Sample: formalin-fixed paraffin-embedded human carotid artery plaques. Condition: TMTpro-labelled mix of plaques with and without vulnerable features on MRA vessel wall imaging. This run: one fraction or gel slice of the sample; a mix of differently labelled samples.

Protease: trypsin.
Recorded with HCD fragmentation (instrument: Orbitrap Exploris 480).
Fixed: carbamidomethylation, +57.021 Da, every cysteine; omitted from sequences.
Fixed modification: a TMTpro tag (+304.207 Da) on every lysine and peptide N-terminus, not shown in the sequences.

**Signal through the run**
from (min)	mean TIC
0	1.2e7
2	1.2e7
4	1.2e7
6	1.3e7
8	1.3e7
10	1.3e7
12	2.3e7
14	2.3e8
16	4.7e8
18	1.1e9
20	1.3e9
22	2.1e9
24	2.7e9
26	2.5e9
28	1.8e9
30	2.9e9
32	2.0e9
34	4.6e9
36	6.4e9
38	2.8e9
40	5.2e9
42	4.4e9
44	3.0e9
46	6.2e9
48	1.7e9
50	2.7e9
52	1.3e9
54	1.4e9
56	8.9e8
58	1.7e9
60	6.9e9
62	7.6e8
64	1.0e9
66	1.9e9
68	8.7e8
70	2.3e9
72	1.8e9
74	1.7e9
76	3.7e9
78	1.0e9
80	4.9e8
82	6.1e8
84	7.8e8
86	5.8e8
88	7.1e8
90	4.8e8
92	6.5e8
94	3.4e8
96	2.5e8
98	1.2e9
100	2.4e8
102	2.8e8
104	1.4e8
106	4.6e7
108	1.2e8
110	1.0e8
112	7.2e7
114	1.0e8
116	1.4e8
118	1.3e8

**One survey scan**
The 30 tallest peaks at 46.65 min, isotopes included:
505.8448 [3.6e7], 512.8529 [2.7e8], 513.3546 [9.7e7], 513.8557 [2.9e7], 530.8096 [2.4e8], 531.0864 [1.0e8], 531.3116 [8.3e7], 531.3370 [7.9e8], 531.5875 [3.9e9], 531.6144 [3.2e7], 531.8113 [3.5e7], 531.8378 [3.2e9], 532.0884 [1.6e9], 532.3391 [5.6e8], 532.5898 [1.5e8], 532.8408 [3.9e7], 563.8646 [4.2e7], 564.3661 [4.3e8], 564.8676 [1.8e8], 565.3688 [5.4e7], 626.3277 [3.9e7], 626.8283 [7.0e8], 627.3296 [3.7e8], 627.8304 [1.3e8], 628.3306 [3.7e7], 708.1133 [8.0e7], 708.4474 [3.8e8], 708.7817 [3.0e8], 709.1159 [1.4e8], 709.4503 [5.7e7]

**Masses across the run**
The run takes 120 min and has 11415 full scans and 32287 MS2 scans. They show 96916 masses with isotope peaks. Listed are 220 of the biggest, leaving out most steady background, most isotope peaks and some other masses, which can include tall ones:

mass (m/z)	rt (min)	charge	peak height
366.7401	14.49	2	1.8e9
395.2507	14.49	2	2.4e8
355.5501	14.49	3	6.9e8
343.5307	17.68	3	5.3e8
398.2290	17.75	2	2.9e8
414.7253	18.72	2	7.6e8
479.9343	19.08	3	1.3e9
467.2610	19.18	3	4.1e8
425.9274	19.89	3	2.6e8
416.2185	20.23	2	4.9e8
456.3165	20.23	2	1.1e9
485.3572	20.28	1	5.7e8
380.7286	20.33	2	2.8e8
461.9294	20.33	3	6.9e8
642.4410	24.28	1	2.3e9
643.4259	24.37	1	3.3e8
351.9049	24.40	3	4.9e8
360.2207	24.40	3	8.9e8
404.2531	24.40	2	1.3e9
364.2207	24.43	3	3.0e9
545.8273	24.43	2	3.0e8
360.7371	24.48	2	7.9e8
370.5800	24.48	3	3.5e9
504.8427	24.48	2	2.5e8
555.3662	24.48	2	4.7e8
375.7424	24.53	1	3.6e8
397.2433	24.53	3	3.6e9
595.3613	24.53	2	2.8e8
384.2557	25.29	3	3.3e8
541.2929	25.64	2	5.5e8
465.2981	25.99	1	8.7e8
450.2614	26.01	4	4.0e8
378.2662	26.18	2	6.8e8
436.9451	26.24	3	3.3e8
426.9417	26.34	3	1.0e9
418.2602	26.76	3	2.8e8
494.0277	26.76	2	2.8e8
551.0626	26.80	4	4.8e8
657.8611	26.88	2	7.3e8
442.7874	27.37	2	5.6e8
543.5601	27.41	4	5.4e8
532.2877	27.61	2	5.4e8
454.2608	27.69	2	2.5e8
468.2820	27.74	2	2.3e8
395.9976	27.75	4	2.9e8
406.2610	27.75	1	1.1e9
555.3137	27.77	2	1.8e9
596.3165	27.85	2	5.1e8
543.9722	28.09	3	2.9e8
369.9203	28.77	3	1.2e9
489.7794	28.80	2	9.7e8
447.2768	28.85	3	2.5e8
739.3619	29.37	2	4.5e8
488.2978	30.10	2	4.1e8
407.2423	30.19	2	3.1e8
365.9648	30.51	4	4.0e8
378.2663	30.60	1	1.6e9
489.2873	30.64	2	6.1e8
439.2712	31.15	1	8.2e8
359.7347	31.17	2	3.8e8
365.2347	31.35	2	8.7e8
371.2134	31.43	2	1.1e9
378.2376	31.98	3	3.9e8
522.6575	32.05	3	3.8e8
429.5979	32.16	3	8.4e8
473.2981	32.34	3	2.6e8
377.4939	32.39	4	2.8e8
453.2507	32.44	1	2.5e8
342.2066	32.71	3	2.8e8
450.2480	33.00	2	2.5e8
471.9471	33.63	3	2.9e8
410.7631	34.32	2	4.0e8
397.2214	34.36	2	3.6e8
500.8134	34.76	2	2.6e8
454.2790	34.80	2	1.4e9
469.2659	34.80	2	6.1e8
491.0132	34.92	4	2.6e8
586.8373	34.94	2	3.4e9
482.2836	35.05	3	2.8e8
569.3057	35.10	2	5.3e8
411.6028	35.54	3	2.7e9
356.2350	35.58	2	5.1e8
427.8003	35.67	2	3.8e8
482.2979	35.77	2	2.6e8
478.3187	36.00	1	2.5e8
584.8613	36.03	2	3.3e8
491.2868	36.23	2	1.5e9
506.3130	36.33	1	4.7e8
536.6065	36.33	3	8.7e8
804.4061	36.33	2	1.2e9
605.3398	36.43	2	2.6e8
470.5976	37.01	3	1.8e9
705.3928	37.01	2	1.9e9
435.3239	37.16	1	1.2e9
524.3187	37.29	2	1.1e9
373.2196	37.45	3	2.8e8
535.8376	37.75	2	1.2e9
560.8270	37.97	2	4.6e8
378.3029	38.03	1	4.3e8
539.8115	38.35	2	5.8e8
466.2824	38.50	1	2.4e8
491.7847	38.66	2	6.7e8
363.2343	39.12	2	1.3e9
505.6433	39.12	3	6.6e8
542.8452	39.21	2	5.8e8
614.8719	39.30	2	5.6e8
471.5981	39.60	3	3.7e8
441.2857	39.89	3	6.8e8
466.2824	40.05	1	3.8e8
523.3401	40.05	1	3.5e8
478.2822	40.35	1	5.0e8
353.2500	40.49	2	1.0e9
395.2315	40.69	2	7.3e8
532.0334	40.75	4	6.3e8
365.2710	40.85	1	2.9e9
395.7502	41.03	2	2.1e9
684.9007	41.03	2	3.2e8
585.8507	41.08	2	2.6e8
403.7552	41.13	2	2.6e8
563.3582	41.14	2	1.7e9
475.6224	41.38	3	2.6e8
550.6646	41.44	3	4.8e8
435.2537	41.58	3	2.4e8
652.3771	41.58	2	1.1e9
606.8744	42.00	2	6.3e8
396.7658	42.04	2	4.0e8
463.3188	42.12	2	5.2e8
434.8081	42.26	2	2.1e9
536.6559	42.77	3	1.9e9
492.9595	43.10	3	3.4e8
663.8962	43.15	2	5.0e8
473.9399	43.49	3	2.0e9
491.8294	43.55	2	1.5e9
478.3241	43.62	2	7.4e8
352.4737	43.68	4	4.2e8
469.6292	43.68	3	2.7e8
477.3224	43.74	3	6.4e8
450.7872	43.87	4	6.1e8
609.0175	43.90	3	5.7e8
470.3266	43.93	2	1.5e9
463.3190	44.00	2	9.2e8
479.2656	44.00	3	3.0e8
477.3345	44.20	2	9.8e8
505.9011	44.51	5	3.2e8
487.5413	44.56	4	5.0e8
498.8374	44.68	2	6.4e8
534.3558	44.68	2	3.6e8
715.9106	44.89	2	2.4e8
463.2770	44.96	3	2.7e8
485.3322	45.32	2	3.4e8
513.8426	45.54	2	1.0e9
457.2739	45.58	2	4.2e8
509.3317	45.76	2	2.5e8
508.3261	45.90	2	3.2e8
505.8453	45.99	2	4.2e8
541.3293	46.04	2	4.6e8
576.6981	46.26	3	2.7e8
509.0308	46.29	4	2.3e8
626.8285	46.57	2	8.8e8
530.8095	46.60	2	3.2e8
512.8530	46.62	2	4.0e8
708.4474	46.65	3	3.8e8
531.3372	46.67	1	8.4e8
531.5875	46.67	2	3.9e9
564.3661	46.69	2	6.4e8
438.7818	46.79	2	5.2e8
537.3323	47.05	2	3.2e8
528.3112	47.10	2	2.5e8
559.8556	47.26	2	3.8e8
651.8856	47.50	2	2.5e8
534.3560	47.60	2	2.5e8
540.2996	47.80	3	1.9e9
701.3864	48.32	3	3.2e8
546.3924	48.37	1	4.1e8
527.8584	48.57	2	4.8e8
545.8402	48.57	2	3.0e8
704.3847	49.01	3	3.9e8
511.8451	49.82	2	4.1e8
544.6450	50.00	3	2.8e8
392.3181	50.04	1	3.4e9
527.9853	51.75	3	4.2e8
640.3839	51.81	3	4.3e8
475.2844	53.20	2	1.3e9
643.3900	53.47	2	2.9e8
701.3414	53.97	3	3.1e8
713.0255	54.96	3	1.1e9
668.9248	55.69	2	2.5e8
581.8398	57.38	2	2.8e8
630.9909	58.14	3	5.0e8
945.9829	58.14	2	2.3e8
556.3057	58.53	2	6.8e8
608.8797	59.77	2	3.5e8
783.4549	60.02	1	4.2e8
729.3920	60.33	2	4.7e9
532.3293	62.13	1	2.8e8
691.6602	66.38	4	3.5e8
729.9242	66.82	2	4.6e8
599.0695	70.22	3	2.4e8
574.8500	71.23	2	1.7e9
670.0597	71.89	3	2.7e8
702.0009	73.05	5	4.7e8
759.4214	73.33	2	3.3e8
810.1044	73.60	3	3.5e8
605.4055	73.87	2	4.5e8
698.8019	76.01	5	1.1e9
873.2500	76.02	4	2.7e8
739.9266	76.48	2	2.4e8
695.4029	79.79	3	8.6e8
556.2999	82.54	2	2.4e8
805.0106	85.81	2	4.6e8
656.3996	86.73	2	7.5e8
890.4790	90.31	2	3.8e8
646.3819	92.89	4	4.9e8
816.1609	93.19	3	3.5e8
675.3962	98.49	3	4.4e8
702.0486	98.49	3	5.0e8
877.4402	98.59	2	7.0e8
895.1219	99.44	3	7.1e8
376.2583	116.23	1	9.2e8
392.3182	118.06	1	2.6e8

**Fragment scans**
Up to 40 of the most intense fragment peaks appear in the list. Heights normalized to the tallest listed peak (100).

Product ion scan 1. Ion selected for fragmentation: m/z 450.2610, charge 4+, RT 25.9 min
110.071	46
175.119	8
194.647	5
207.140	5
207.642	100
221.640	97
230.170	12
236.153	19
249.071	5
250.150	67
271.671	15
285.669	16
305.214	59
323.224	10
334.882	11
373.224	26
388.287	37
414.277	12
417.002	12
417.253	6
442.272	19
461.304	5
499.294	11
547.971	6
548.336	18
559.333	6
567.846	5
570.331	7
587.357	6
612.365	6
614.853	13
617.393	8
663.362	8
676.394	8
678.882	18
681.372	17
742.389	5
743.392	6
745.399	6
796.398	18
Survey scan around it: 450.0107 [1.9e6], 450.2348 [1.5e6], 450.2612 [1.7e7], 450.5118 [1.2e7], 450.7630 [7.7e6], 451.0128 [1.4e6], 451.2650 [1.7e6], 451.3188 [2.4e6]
ID: HGAKDKDD
How sure: 99%
Protein: Myosin regulatory light polypeptide 9 (MYL9, P24844) (or a close relative)
Identified fragments:
110.071	46	immonium H
175.119	8	?
194.647	5	?
207.140	5	?
207.642	100	?
221.640	97	b1^2+
230.170	12	?
236.153	19	?
249.071	5	y2
250.150	67	b2^2+
271.671	15	?
285.669	16	b3^2+
305.214	59	tag ion
323.224	10	?
334.882	11	b4^3+
373.224	26	b5^3+
388.287	37	?
414.277	12	a1
417.002	12	?
417.253	6	?
442.272	19	b1
461.304	5	?
499.294	11	b2
547.971	6	?
548.336	18	int(KD)
559.333	6	b5^2+
567.846	5	?
570.331	7	b3
587.357	6	?
612.365	6	?
614.853	13	y5^2+
617.393	8	?
663.362	8	y3-H2O
676.394	8	int(GAKD)
678.882	18	y7^2+
681.372	17	y3
742.389	5	?
743.392	6	?
745.399	6	?
796.398	18	y4

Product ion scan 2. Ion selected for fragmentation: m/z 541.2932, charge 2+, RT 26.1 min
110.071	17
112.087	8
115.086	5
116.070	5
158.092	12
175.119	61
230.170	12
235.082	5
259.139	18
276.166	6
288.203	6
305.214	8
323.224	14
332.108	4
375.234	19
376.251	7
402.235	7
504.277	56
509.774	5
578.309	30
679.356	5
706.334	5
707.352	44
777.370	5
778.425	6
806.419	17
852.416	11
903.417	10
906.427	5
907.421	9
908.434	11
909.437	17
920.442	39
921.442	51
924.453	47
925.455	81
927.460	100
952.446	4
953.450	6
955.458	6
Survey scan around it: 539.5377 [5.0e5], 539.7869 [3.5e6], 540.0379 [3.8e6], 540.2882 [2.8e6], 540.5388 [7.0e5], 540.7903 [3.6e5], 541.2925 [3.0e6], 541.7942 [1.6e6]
ID: ASDEVTR
How sure: 98%
Protein: Vinculin (VCL, P18206)
Identified fragments:
110.071	17	?
112.087	8	immonium R-NH3
115.086	5	?
116.070	5	?
158.092	12	y1-NH3
175.119	61	y1
230.170	12	?
235.082	5	?
259.139	18	y2-NH3
276.166	6	y2
288.203	6	?
305.214	8	tag ion
323.224	14	?
332.108	4	int(SDE)
375.234	19	y3
376.251	7	b1
402.235	7	?
504.277	56	y4
509.774	5	?
578.309	30	b3
679.356	5	a4
706.334	5	y6
707.352	44	b4
777.370	5	?
778.425	6	a5
806.419	17	b5
852.416	11	?
903.417	10	?
906.427	5	?
907.421	9	?
908.434	11	?
909.437	17	?
920.442	39	?
921.442	51	?
924.453	47	?
925.455	81	?
927.460	100	?
952.446	4	?
953.450	6	?
955.458	6	?

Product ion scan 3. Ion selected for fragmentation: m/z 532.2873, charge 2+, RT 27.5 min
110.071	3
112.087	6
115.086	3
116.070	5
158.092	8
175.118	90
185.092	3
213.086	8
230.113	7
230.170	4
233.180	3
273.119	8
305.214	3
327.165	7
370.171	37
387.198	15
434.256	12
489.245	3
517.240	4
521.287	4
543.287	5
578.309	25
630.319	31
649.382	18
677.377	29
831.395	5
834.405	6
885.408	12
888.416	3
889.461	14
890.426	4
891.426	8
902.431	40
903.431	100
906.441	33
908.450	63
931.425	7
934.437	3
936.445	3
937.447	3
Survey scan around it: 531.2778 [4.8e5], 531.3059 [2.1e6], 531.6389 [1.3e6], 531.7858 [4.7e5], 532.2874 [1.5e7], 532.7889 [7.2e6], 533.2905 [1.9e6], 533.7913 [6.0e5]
ID: ESGVPDR
How sure: 98%
Protein: Immunoglobulin kappa variable 4-1 (IGKV4-1, P06312)
Identified fragments:
110.071	3	?
112.087	6	immonium R-NH3
115.086	3	?
116.070	5	?
158.092	8	y1-NH3
175.118	90	y1
185.092	3	int(PD-CO)
213.086	8	int(PD)
230.113	7	?
230.170	4	?
233.180	3	?
273.119	8	y2-NH3
305.214	3	tag ion
327.165	7	?
370.171	37	y3-NH3
387.198	15	y3
434.256	12	b1
489.245	3	?
517.240	4	?
521.287	4	b2
543.287	5	y5
578.309	25	b3
630.319	31	y6
649.382	18	a4
677.377	29	b4
831.395	5	?
834.405	6	?
885.408	12	?
888.416	3	?
889.461	14	b6
890.426	4	?
891.426	8	?
902.431	40	?
903.431	100	?
906.441	33	?
908.450	63	?
931.425	7	?
934.437	3	?
936.445	3	?
937.447	3	?

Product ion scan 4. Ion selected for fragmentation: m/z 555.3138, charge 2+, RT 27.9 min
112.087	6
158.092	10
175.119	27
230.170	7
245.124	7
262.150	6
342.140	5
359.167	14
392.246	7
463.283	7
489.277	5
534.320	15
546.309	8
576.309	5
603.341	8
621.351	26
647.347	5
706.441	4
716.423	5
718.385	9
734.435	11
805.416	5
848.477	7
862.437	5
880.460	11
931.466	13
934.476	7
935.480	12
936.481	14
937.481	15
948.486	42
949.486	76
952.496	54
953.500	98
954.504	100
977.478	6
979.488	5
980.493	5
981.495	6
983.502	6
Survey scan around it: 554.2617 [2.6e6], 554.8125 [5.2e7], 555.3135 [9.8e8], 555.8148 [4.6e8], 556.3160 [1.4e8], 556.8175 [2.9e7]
ID: SAASLNSR
How sure: 99%
Protein: Serine protease 1 (PRSS1, P00760, Bos taurus), a common contaminant
Identified fragments:
112.087	6	immonium R-NH3
158.092	10	y1-NH3
175.119	27	y1
230.170	7	?
245.124	7	y2-NH3
262.150	6	y2
342.140	5	?
359.167	14	y3-NH3
392.246	7	b1
463.283	7	b2
489.277	5	y4
534.320	15	b3
546.309	8	precursor-H2O^2+
576.309	5	y5
603.341	8	b4-H2O
621.351	26	b4
647.347	5	y6
706.441	4	a5
716.423	5	b5-H2O
718.385	9	y7
734.435	11	b5
805.416	5	?
848.477	7	b6
862.437	5	?
880.460	11	?
931.466	13	?
934.476	7	?
935.480	12	?
936.481	14	?
937.481	15	?
948.486	42	?
949.486	76	?
952.496	54	?
953.500	98	?
954.504	100	?
977.478	6	?
979.488	5	?
980.493	5	?
981.495	6	?
983.502	6	?

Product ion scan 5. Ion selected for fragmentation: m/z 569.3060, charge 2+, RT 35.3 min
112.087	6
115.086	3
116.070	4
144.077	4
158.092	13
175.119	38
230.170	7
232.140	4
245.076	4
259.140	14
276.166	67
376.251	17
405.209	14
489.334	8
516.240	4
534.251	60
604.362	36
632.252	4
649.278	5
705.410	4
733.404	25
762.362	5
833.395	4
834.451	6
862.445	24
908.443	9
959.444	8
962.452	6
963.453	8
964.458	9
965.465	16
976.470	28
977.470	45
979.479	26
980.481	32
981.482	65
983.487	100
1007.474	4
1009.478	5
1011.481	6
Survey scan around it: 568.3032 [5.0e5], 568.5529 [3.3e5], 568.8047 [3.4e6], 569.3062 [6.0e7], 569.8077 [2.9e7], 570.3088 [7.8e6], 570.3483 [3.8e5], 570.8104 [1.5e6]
ID: ALDEETR
How sure: 99%
Protein: Myosin-11 (MYH11, P35749) (or a close relative)
Identified fragments:
112.087	6	immonium R-NH3
115.086	3	?
116.070	4	?
144.077	4	?
158.092	13	y1-NH3
175.119	38	y1
230.170	7	?
232.140	4	?
245.076	4	int(DE)
259.140	14	y2-NH3
276.166	67	y2
376.251	17	b1
405.209	14	y3
489.334	8	b2
516.240	4	y4-H2O
534.251	60	y4
604.362	36	b3
632.252	4	y5-NH3
649.278	5	y5
705.410	4	a4
733.404	25	b4
762.362	5	y6
833.395	4	?
834.451	6	a5
862.445	24	b5
908.443	9	?
959.444	8	?
962.452	6	?
963.453	8	?
964.458	9	?
965.465	16	?
976.470	28	?
977.470	45	?
979.479	26	?
980.481	32	?
981.482	65	?
983.487	100	?
1007.474	4	?
1009.478	5	?
1011.481	6	?

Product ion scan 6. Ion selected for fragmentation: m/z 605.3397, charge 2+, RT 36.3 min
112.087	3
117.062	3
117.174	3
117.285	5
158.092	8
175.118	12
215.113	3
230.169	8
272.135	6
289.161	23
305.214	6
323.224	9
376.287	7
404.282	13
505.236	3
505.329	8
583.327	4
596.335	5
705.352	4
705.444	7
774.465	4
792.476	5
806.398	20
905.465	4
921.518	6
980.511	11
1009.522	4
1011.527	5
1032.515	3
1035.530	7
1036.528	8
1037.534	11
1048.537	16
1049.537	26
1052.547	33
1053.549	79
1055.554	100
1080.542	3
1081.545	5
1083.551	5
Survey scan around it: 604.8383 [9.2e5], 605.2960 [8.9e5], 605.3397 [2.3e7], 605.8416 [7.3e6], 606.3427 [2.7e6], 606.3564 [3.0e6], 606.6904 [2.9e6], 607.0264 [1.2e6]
ID: VTVTSEGGR
How sure: 99%
Protein: Basement membrane-specific heparan sulfate proteoglycan core protein (HSPG2, P98160)
Identified fragments:
112.087	3	immonium R-NH3
117.062	3	?
117.174	3	?
117.285	5	?
158.092	8	y1-NH3
175.118	12	y1
215.113	3	y2-NH3
230.169	8	?
272.135	6	y3-NH3
289.161	23	y3
305.214	6	tag ion
323.224	9	?
376.287	7	a1
404.282	13	b1
505.236	3	y5
505.329	8	b2
583.327	4	?
596.335	5	precursor-H2O^2+
705.352	4	y7
705.444	7	b4
774.465	4	b5-H2O
792.476	5	b5
806.398	20	y8
905.465	4	?
921.518	6	b6
980.511	11	?
1009.522	4	?
1011.527	5	?
1032.515	3	?
1035.530	7	?
1036.528	8	?
1037.534	11	?
1048.537	16	?
1049.537	26	?
1052.547	33	?
1053.549	79	?
1055.554	100	?
1080.542	3	?
1081.545	5	?
1083.551	5	?

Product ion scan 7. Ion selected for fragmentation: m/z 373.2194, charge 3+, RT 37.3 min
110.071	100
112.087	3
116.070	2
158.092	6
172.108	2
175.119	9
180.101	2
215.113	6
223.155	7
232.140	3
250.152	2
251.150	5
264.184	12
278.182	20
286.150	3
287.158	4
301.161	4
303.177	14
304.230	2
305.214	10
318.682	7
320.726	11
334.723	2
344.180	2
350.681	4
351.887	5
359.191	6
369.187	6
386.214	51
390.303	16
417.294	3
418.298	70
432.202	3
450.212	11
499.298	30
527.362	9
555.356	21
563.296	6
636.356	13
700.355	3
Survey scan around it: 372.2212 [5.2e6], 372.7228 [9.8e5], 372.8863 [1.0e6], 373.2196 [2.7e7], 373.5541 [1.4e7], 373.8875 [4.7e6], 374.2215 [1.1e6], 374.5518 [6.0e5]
ID: LHIM(ox)AGR
How sure: 90%
Also possible: IHLM(ox)AGR (prob. 5%)
I/L variants: identical fragment masses.
Protein: Hemopexin (HPX, P02790) (or a close relative)
Identified fragments (best match):
110.071	100	immonium H
112.087	3	immonium R-NH3
116.070	2	?
158.092	6	y1-NH3
172.108	2	?
175.119	9	y1
180.101	2	?
215.113	6	y2-NH3
223.155	7	int(HI-CO)
232.140	3	y2
250.152	2	?
251.150	5	int(HI)
264.184	12	?
278.182	20	b2^2+
286.150	3	y3-NH3
287.158	4	?
301.161	4	?
303.177	14	y3
304.230	2	?
305.214	10	tag ion
318.682	7	y6-CH4SO^2+
320.726	11	?
334.723	2	b3^2+
344.180	2	?
350.681	4	y6^2+
351.887	5	precursor-CH4SO^3+
359.191	6	?
369.187	6	?
386.214	51	y4-CH4SO
390.303	16	a1
417.294	3	?
418.298	70	b1
432.202	3	y4-H2O
450.212	11	y4
499.298	30	y5-CH4SO
527.362	9	a2
555.356	21	b2
563.296	6	y5
636.356	13	y6-CH4SO
700.355	3	y6

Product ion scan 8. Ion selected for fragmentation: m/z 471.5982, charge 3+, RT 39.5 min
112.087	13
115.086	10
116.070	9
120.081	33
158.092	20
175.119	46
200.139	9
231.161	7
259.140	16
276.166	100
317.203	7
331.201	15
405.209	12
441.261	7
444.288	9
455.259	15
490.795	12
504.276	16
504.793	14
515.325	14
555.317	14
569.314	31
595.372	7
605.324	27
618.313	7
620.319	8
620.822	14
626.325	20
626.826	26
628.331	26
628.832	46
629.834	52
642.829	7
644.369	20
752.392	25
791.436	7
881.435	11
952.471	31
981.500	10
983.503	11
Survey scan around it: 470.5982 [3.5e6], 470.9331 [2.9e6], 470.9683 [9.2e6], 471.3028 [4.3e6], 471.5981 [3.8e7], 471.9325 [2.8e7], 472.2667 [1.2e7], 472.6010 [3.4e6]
ID: RAEFTVETR
How sure: 99%
Protein: Filamin-A (FLNA, P21333)
Identified fragments:
112.087	13	immonium R-NH3
115.086	10	?
116.070	9	?
120.081	33	immonium F
158.092	20	y1-NH3
175.119	46	y1
200.139	9	?
231.161	7	b1^2+
259.140	16	y2-NH3
276.166	100	y2
317.203	7	?
331.201	15	b3^2+
405.209	12	y3
441.261	7	?
444.288	9	?
455.259	15	b5^2+
490.795	12	?
504.276	16	y4
504.793	14	b6^2+
515.325	14	b2-NH3
555.317	14	?
569.314	31	b7^2+
595.372	7	?
605.324	27	y5
618.313	7	?
620.319	8	?
620.822	14	?
626.325	20	?
626.826	26	?
628.331	26	?
628.832	46	?
629.834	52	?
642.829	7	?
644.369	20	b3-NH3
752.392	25	y6
791.436	7	b4-NH3
881.435	11	y7
952.471	31	y8
981.500	10	?
983.503	11	?

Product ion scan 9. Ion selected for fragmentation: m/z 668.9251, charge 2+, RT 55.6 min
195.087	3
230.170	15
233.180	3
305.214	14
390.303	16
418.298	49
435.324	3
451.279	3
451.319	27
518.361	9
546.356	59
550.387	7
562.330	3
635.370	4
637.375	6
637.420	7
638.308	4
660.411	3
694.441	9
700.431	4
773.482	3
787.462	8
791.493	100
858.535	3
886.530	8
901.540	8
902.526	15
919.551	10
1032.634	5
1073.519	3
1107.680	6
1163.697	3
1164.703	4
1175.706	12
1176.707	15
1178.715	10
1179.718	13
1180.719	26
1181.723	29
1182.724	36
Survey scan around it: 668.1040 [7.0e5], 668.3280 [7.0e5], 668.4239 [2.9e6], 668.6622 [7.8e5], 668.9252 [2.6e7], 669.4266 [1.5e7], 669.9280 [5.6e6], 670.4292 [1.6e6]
ID: LQPGSVK
How sure: 99%
Protein: Calponin-1 (CNN1, P51911) (or a close relative)
Identified fragments:
195.087	3	?
230.170	15	?
233.180	3	?
305.214	14	tag ion
390.303	16	a1
418.298	49	b1
435.324	3	?
451.279	3	y6-H2O^2+
451.319	27	y1
518.361	9	a2
546.356	59	b2
550.387	7	y2
562.330	3	?
635.370	4	?
637.375	6	?
637.420	7	y3
638.308	4	?
660.411	3	precursor-NH3^2+
694.441	9	y4
700.431	4	b4
773.482	3	y5-H2O
787.462	8	b5
791.493	100	y5
858.535	3	a6
886.530	8	b6
901.540	8	y6-H2O
902.526	15	y6-NH3
919.551	10	y6
1032.634	5	?
1073.519	3	?
1107.680	6	?
1163.697	3	?
1164.703	4	?
1175.706	12	?
1176.707	15	?
1178.715	10	?
1179.718	13	?
1180.719	26	?
1181.723	29	?
1182.724	36	?

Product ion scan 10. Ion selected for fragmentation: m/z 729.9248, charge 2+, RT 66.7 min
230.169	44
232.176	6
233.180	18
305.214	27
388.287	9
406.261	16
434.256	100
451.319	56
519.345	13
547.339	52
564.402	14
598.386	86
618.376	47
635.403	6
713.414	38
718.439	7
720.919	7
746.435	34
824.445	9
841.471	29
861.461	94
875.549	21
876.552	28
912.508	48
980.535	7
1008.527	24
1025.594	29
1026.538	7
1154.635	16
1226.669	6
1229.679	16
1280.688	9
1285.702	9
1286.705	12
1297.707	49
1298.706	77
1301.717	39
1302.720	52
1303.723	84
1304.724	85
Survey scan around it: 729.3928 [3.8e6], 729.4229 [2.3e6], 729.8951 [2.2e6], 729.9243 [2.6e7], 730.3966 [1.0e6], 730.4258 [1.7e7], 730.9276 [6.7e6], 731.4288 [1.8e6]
ID: EIAQDFK
How sure: 99%
Protein: Histone H3.3 (H3-3A, P84243) (or a close relative)
Identified fragments:
230.169	44	?
232.176	6	?
233.180	18	?
305.214	27	tag ion
388.287	9	?
406.261	16	a1
434.256	100	b1
451.319	56	y1
519.345	13	a2
547.339	52	b2
564.402	14	?
598.386	86	y2
618.376	47	b3
635.403	6	?
713.414	38	y3
718.439	7	a4
720.919	7	precursor-H2O^2+
746.435	34	b4
824.445	9	y4-NH3
841.471	29	y4
861.461	94	b5
875.549	21	?
876.552	28	?
912.508	48	y5
980.535	7	a6
1008.527	24	b6
1025.594	29	y6
1026.538	7	?
1154.635	16	?
1226.669	6	?
1229.679	16	?
1280.688	9	?
1285.702	9	?
1286.705	12	?
1297.707	49	?
1298.706	77	?
1301.717	39	?
1302.720	52	?
1303.723	84	?
1304.724	85	?

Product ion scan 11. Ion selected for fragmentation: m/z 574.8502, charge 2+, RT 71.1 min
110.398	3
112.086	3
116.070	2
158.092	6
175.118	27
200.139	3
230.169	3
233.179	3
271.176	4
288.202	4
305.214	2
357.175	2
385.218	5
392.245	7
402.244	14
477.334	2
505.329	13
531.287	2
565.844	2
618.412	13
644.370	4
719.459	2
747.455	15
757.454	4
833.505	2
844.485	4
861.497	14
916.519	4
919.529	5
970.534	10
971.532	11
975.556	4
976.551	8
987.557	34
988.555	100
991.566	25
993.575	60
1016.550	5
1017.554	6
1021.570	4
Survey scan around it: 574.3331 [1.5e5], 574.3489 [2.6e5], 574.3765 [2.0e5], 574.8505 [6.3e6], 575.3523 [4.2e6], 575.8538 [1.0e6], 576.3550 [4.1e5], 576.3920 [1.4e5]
ID: SILENLR
How sure: 99%
Protein: Fibrinogen beta chain (FGB, P02675)
Identified fragments:
110.398	3	?
112.086	3	immonium R-NH3
116.070	2	?
158.092	6	y1-NH3
175.118	27	y1
200.139	3	?
230.169	3	?
233.179	3	?
271.176	4	y2-NH3
288.202	4	y2
305.214	2	tag ion
357.175	2	int(LEN)
385.218	5	y3-NH3
392.245	7	b1
402.244	14	y3
477.334	2	a2
505.329	13	b2
531.287	2	y4
565.844	2	precursor-H2O^2+
618.412	13	b3
644.370	4	y5
719.459	2	a4
747.455	15	b4
757.454	4	y6
833.505	2	a5
844.485	4	?
861.497	14	b5
916.519	4	?
919.529	5	?
970.534	10	?
971.532	11	?
975.556	4	?
976.551	8	?
987.557	34	?
988.555	100	?
991.566	25	?
993.575	60	?
1016.550	5	?
1017.554	6	?
1021.570	4	?

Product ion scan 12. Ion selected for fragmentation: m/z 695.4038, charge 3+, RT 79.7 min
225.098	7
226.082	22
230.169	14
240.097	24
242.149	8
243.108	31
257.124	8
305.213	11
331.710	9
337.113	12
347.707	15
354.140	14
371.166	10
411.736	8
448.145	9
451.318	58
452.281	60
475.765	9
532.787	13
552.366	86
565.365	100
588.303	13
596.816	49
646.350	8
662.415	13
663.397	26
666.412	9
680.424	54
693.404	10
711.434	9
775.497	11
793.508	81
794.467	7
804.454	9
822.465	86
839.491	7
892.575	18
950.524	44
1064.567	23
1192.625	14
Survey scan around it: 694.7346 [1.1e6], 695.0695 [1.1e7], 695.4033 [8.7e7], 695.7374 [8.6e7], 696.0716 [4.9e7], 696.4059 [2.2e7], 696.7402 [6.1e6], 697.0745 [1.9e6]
ID: FLEQQNQVLQTK
How sure: 99%
Protein: Keratin, type II cytoskeletal 1 (KRT1, P04264) (or a close relative), a common contaminant
Identified fragments:
225.098	7	?
226.082	22	?
230.169	14	?
240.097	24	?
242.149	8	int(LQ)
243.108	31	int(QN)
257.124	8	int(QQ)
305.213	11	tag ion
331.710	9	y3-H2O^2+
337.113	12	?
347.707	15	?
354.140	14	?
371.166	10	int(QQN)
411.736	8	?
448.145	9	?
451.318	58	y1
452.281	60	b1
475.765	9	?
532.787	13	?
552.366	86	y2
565.365	100	b2
588.303	13	?
596.816	49	?
646.350	8	?
662.415	13	y3-H2O
663.397	26	y3-NH3
666.412	9	a3
680.424	54	y3
693.404	10	?
711.434	9	?
775.497	11	y4-H2O
793.508	81	y4
794.467	7	a4
804.454	9	b4-H2O
822.465	86	b4
839.491	7	?
892.575	18	y5
950.524	44	b5
1064.567	23	b6
1192.625	14	b7

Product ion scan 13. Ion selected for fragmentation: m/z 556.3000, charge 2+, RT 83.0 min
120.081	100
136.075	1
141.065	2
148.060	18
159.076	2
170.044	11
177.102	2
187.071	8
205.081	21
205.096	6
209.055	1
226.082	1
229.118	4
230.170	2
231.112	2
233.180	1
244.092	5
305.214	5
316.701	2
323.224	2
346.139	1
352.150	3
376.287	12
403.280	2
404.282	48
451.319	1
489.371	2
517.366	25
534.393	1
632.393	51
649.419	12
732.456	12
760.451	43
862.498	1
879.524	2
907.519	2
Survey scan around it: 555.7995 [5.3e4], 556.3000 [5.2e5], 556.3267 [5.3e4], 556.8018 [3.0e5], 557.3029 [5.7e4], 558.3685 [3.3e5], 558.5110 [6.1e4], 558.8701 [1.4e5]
ID: VIDQFGE
How sure: 65%
Also possible: VLDQFGE (prob. 30%)
I/L variants: identical fragment masses.
Protein: Prothrombin (F2, P00734) (or a close relative)
Identified fragments (best match):
120.081	100	immonium F
136.075	1	?
141.065	2	?
148.060	18	y1
159.076	2	?
170.044	11	?
177.102	2	int(FG-CO)
187.071	8	y2-H2O
205.081	21	y2
205.096	6	int(FG)
209.055	1	?
226.082	1	?
229.118	4	int(ID)
230.170	2	?
231.112	2	?
233.180	1	?
244.092	5	int(DQ)
305.214	5	tag ion
316.701	2	?
323.224	2	?
346.139	1	?
352.150	3	y3
376.287	12	a1
403.280	2	?
404.282	48	b1
451.319	1	?
489.371	2	a2
517.366	25	b2
534.393	1	?
632.393	51	b3
649.419	12	?
732.456	12	a4
760.451	43	b4
862.498	1	?
879.524	2	a5
907.519	2	b5

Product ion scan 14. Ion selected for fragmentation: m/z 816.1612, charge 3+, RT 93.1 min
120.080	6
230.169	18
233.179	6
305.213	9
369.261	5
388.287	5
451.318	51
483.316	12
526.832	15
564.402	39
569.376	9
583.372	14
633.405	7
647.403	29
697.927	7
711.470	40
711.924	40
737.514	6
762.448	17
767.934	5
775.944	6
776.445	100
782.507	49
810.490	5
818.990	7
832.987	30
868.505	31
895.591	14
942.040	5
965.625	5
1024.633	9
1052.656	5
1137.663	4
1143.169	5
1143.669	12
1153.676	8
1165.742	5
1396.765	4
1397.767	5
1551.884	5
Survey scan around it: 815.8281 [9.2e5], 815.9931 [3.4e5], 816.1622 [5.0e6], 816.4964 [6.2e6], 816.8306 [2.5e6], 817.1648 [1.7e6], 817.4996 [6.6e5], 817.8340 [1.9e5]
ID: KVESLQEEIAFLK
How sure: 99%
Protein: Vimentin (VIM, P08670)
Identified fragments:
120.080	6	immonium F
230.169	18	?
233.179	6	?
305.213	9	tag ion
369.261	5	b1^2+
388.287	5	?
451.318	51	y1
483.316	12	b3^2+
526.832	15	b4^2+
564.402	39	y2
569.376	9	?
583.372	14	b5^2+
633.405	7	?
647.403	29	b6^2+
697.927	7	?
711.470	40	y3
711.924	40	b7^2+
737.514	6	b1
762.448	17	?
767.934	5	b8-NH3^2+
775.944	6	?
776.445	100	b8^2+
782.507	49	y4
810.490	5	precursor-NH3^3+
818.990	7	?
832.987	30	b9^2+
868.505	31	b10^2+
895.591	14	y5
942.040	5	b11^2+
965.625	5	b3
1024.633	9	y6
1052.656	5	b4
1137.663	4	?
1143.169	5	?
1143.669	12	?
1153.676	8	y7
1165.742	5	b5
1396.765	4	?
1397.767	5	?
1551.884	5	b8

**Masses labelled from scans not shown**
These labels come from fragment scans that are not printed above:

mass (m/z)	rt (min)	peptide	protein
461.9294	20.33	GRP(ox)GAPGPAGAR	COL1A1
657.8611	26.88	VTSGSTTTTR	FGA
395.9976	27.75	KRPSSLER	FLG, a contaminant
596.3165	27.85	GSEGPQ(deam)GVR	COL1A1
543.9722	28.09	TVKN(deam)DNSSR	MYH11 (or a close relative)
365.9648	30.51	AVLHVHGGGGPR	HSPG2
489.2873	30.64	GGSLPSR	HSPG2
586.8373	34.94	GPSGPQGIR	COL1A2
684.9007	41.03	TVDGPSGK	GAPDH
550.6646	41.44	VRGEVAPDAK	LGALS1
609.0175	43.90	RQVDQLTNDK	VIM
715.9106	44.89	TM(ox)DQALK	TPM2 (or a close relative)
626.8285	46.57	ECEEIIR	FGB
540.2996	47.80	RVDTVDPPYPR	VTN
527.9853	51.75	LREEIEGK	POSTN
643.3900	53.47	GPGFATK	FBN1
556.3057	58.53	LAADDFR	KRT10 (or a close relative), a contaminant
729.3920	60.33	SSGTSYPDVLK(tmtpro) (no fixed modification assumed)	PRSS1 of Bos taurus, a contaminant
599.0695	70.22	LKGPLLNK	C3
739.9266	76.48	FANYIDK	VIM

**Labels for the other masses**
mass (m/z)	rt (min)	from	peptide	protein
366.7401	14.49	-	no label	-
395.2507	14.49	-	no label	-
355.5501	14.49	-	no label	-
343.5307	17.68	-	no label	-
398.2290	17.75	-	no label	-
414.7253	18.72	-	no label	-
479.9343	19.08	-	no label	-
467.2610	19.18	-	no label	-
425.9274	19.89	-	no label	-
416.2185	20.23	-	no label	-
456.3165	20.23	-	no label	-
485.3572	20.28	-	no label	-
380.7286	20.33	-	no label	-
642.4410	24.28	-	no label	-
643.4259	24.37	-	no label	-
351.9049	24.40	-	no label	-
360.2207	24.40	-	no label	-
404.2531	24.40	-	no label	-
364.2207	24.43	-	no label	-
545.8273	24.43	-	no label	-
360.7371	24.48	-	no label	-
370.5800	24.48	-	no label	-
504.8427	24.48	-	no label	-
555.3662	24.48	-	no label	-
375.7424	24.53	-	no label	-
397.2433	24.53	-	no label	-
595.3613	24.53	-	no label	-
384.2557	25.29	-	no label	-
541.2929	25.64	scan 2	ASDEVTR	VCL
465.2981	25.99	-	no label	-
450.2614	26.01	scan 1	HGAKDKDD	MYL9 (or a close relative)
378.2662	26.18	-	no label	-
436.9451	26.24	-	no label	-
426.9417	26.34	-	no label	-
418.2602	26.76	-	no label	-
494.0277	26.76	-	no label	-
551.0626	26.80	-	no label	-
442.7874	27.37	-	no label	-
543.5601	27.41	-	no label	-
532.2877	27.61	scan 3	ESGVPDR	IGKV4-1
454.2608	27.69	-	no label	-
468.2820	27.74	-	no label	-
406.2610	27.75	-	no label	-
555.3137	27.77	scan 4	SAASLNSR	PRSS1 of Bos taurus, a contaminant
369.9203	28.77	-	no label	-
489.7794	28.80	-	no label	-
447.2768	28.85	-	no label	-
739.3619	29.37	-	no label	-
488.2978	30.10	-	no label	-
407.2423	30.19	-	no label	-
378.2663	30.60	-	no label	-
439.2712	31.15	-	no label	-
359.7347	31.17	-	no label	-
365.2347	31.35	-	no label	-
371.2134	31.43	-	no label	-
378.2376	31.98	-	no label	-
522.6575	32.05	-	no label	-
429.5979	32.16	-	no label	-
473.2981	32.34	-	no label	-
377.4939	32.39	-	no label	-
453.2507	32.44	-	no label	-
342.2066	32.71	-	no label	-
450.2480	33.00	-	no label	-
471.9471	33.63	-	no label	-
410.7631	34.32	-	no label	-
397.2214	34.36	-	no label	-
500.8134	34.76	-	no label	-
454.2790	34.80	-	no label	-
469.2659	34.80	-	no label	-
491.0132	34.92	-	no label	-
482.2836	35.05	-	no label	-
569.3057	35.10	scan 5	ALDEETR	MYH11 (or a close relative)
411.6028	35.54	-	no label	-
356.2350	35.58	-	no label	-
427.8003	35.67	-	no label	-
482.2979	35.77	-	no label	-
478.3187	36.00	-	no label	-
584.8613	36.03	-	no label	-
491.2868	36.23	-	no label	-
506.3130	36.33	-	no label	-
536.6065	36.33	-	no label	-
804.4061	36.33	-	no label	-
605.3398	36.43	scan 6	VTVTSEGGR	HSPG2
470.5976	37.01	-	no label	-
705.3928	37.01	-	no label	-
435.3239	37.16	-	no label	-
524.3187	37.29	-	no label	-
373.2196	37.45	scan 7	LHIM(ox)AGR	HPX (or a close relative)
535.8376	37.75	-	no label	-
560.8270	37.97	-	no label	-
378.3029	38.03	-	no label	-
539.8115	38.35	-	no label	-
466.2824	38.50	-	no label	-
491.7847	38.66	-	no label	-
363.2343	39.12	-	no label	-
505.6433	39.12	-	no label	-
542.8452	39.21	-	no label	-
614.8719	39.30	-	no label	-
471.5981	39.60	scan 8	RAEFTVETR	FLNA
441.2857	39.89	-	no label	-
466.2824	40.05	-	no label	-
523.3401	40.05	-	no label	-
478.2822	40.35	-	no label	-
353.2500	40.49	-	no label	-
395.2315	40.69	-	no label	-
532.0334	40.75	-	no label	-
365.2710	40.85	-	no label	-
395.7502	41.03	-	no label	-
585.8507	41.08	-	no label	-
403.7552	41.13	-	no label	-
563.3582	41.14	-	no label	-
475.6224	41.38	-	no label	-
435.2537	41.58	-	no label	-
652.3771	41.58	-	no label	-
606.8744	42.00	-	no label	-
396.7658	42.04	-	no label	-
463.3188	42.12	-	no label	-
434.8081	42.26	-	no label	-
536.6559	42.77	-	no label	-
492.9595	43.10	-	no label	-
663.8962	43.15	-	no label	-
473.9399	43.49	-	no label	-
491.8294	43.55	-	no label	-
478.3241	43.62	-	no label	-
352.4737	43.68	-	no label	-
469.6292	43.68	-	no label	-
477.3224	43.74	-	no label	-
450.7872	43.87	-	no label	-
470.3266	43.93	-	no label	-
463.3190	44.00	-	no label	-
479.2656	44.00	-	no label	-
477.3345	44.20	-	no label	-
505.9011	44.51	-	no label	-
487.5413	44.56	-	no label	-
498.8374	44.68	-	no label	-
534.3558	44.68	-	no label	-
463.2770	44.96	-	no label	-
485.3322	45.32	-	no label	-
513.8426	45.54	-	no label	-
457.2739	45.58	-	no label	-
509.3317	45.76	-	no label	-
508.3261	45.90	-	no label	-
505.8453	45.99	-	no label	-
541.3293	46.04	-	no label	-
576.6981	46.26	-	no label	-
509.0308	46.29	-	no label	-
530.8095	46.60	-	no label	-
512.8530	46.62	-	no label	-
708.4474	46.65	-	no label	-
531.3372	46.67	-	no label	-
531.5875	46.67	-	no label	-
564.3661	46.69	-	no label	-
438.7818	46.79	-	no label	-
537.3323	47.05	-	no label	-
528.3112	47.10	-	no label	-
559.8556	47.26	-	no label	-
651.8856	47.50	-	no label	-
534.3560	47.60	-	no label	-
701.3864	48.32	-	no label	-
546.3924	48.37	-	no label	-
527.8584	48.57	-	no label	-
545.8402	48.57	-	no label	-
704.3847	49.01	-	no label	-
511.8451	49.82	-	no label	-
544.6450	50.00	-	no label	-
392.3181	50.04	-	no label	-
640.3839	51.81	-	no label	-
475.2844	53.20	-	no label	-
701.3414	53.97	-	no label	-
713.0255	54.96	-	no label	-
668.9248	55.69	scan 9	LQPGSVK	CNN1 (or a close relative)
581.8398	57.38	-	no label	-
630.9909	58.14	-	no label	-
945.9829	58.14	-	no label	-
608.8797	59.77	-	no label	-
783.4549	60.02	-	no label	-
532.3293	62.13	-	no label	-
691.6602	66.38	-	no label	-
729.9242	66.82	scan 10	EIAQDFK	H3-3A (or a close relative)
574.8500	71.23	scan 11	SILENLR	FGB
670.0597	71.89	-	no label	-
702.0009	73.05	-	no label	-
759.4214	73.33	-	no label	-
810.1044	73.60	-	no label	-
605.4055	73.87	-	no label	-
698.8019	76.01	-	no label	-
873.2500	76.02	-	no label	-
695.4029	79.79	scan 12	FLEQQNQVLQTK	KRT1 (or a close relative), a contaminant
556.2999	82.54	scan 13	VIDQFGE (I or L uncertain)	F2 (or a close relative)
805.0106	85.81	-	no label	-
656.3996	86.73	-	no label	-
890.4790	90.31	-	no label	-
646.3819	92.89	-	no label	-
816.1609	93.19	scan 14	KVESLQEEIAFLK	VIM
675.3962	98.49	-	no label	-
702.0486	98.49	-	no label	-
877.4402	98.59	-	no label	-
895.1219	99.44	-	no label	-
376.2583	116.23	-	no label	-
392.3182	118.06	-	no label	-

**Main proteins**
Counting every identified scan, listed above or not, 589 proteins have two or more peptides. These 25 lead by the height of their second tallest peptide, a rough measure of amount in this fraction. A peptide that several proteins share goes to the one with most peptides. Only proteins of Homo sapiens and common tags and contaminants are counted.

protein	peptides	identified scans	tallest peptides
Serine protease 1 (PRSS1, P00760, Bos taurus), a common contaminant	22	107	4.7e9 1.8e9 1.7e8
Fibrinogen beta chain (FGB, P02675)	29	48	1.7e9 8.8e8 4.4e7
Collagen alpha-1(I) chain (COL1A1, P02452)	30	45	6.9e8 5.1e8 1.7e8
Basement membrane-specific heparan sulfate proteoglycan core protein (HSPG2, P98160)	32	48	6.1e8 4.0e8 2.6e8
Myosin-11 (MYH11, P35749)	65	83	5.3e8 3.8e8 2.9e8
Vimentin (VIM, P08670)	53	99	5.7e8 3.5e8 2.4e8
Glyceraldehyde-3-phosphate dehydrogenase (GAPDH, P04406)	16	26	3.2e8 2.3e8 3.8e7
Keratin, type II cytoskeletal 1 (KRT1, P04264), a common contaminant	29	45	8.6e8 2.2e8 1.4e8
Prothrombin (F2, P00734)	25	57	2.4e8 2.1e8 9.2e7
Filamin-A (FLNA, P21333)	57	63	3.7e8 2.0e8 1.5e8
Collagen alpha-3(VI) chain (COL6A3, P12111)	78	93	1.9e8 1.7e8 1.2e8
Albumin (ALB, P02768)	61	86	2.4e8 1.7e8 8.5e7
Apolipoprotein B-100 (APOB, P04114)	83	97	2.0e8 1.4e8 4.0e7
Complement C3 (C3, P01024)	50	71	2.4e8 1.0e8 4.4e7
Fibronectin (FN1, P02751)	56	91	1.8e8 9.7e7 6.7e7
Hemoglobin subunit beta (HBB, P68871)	15	45	2.2e8 9.3e7 7.8e7
Immunoglobulin lambda constant 2 (IGLC2, P0DOY2) (or a close relative)	6	9	1.7e8 9.0e7 3.2e6
Keratin, type I cytoskeletal 9 (KRT9, P35527), a common contaminant	27	36	2.0e8 8.6e7 1.2e7
Fibrinogen alpha chain (FGA, P02671)	35	63	7.3e8 7.4e7 6.5e7
Tenascin (TNC, P24821)	15	17	1.5e8 7.1e7 1.7e7
Immunoglobulin mu heavy chain (P0DOX6)	16	24	1.6e8 6.9e7 1.0e7
Apolipoprotein A-IV (APOA4, P06727)	10	12	8.3e7 6.6e7 1.6e7
Collagen alpha-2(I) chain (COL1A2, P08123)	19	32	3.4e9 6.4e7 1.8e7
Keratin, type II cytoskeletal 2 epidermal (KRT2, P35908), a common contaminant	15	18	1.7e8 6.1e7 5.1e7
Collagen alpha-2(VI) chain (COL6A2, P12110)	13	18	2.1e8 6.1e7 1.8e6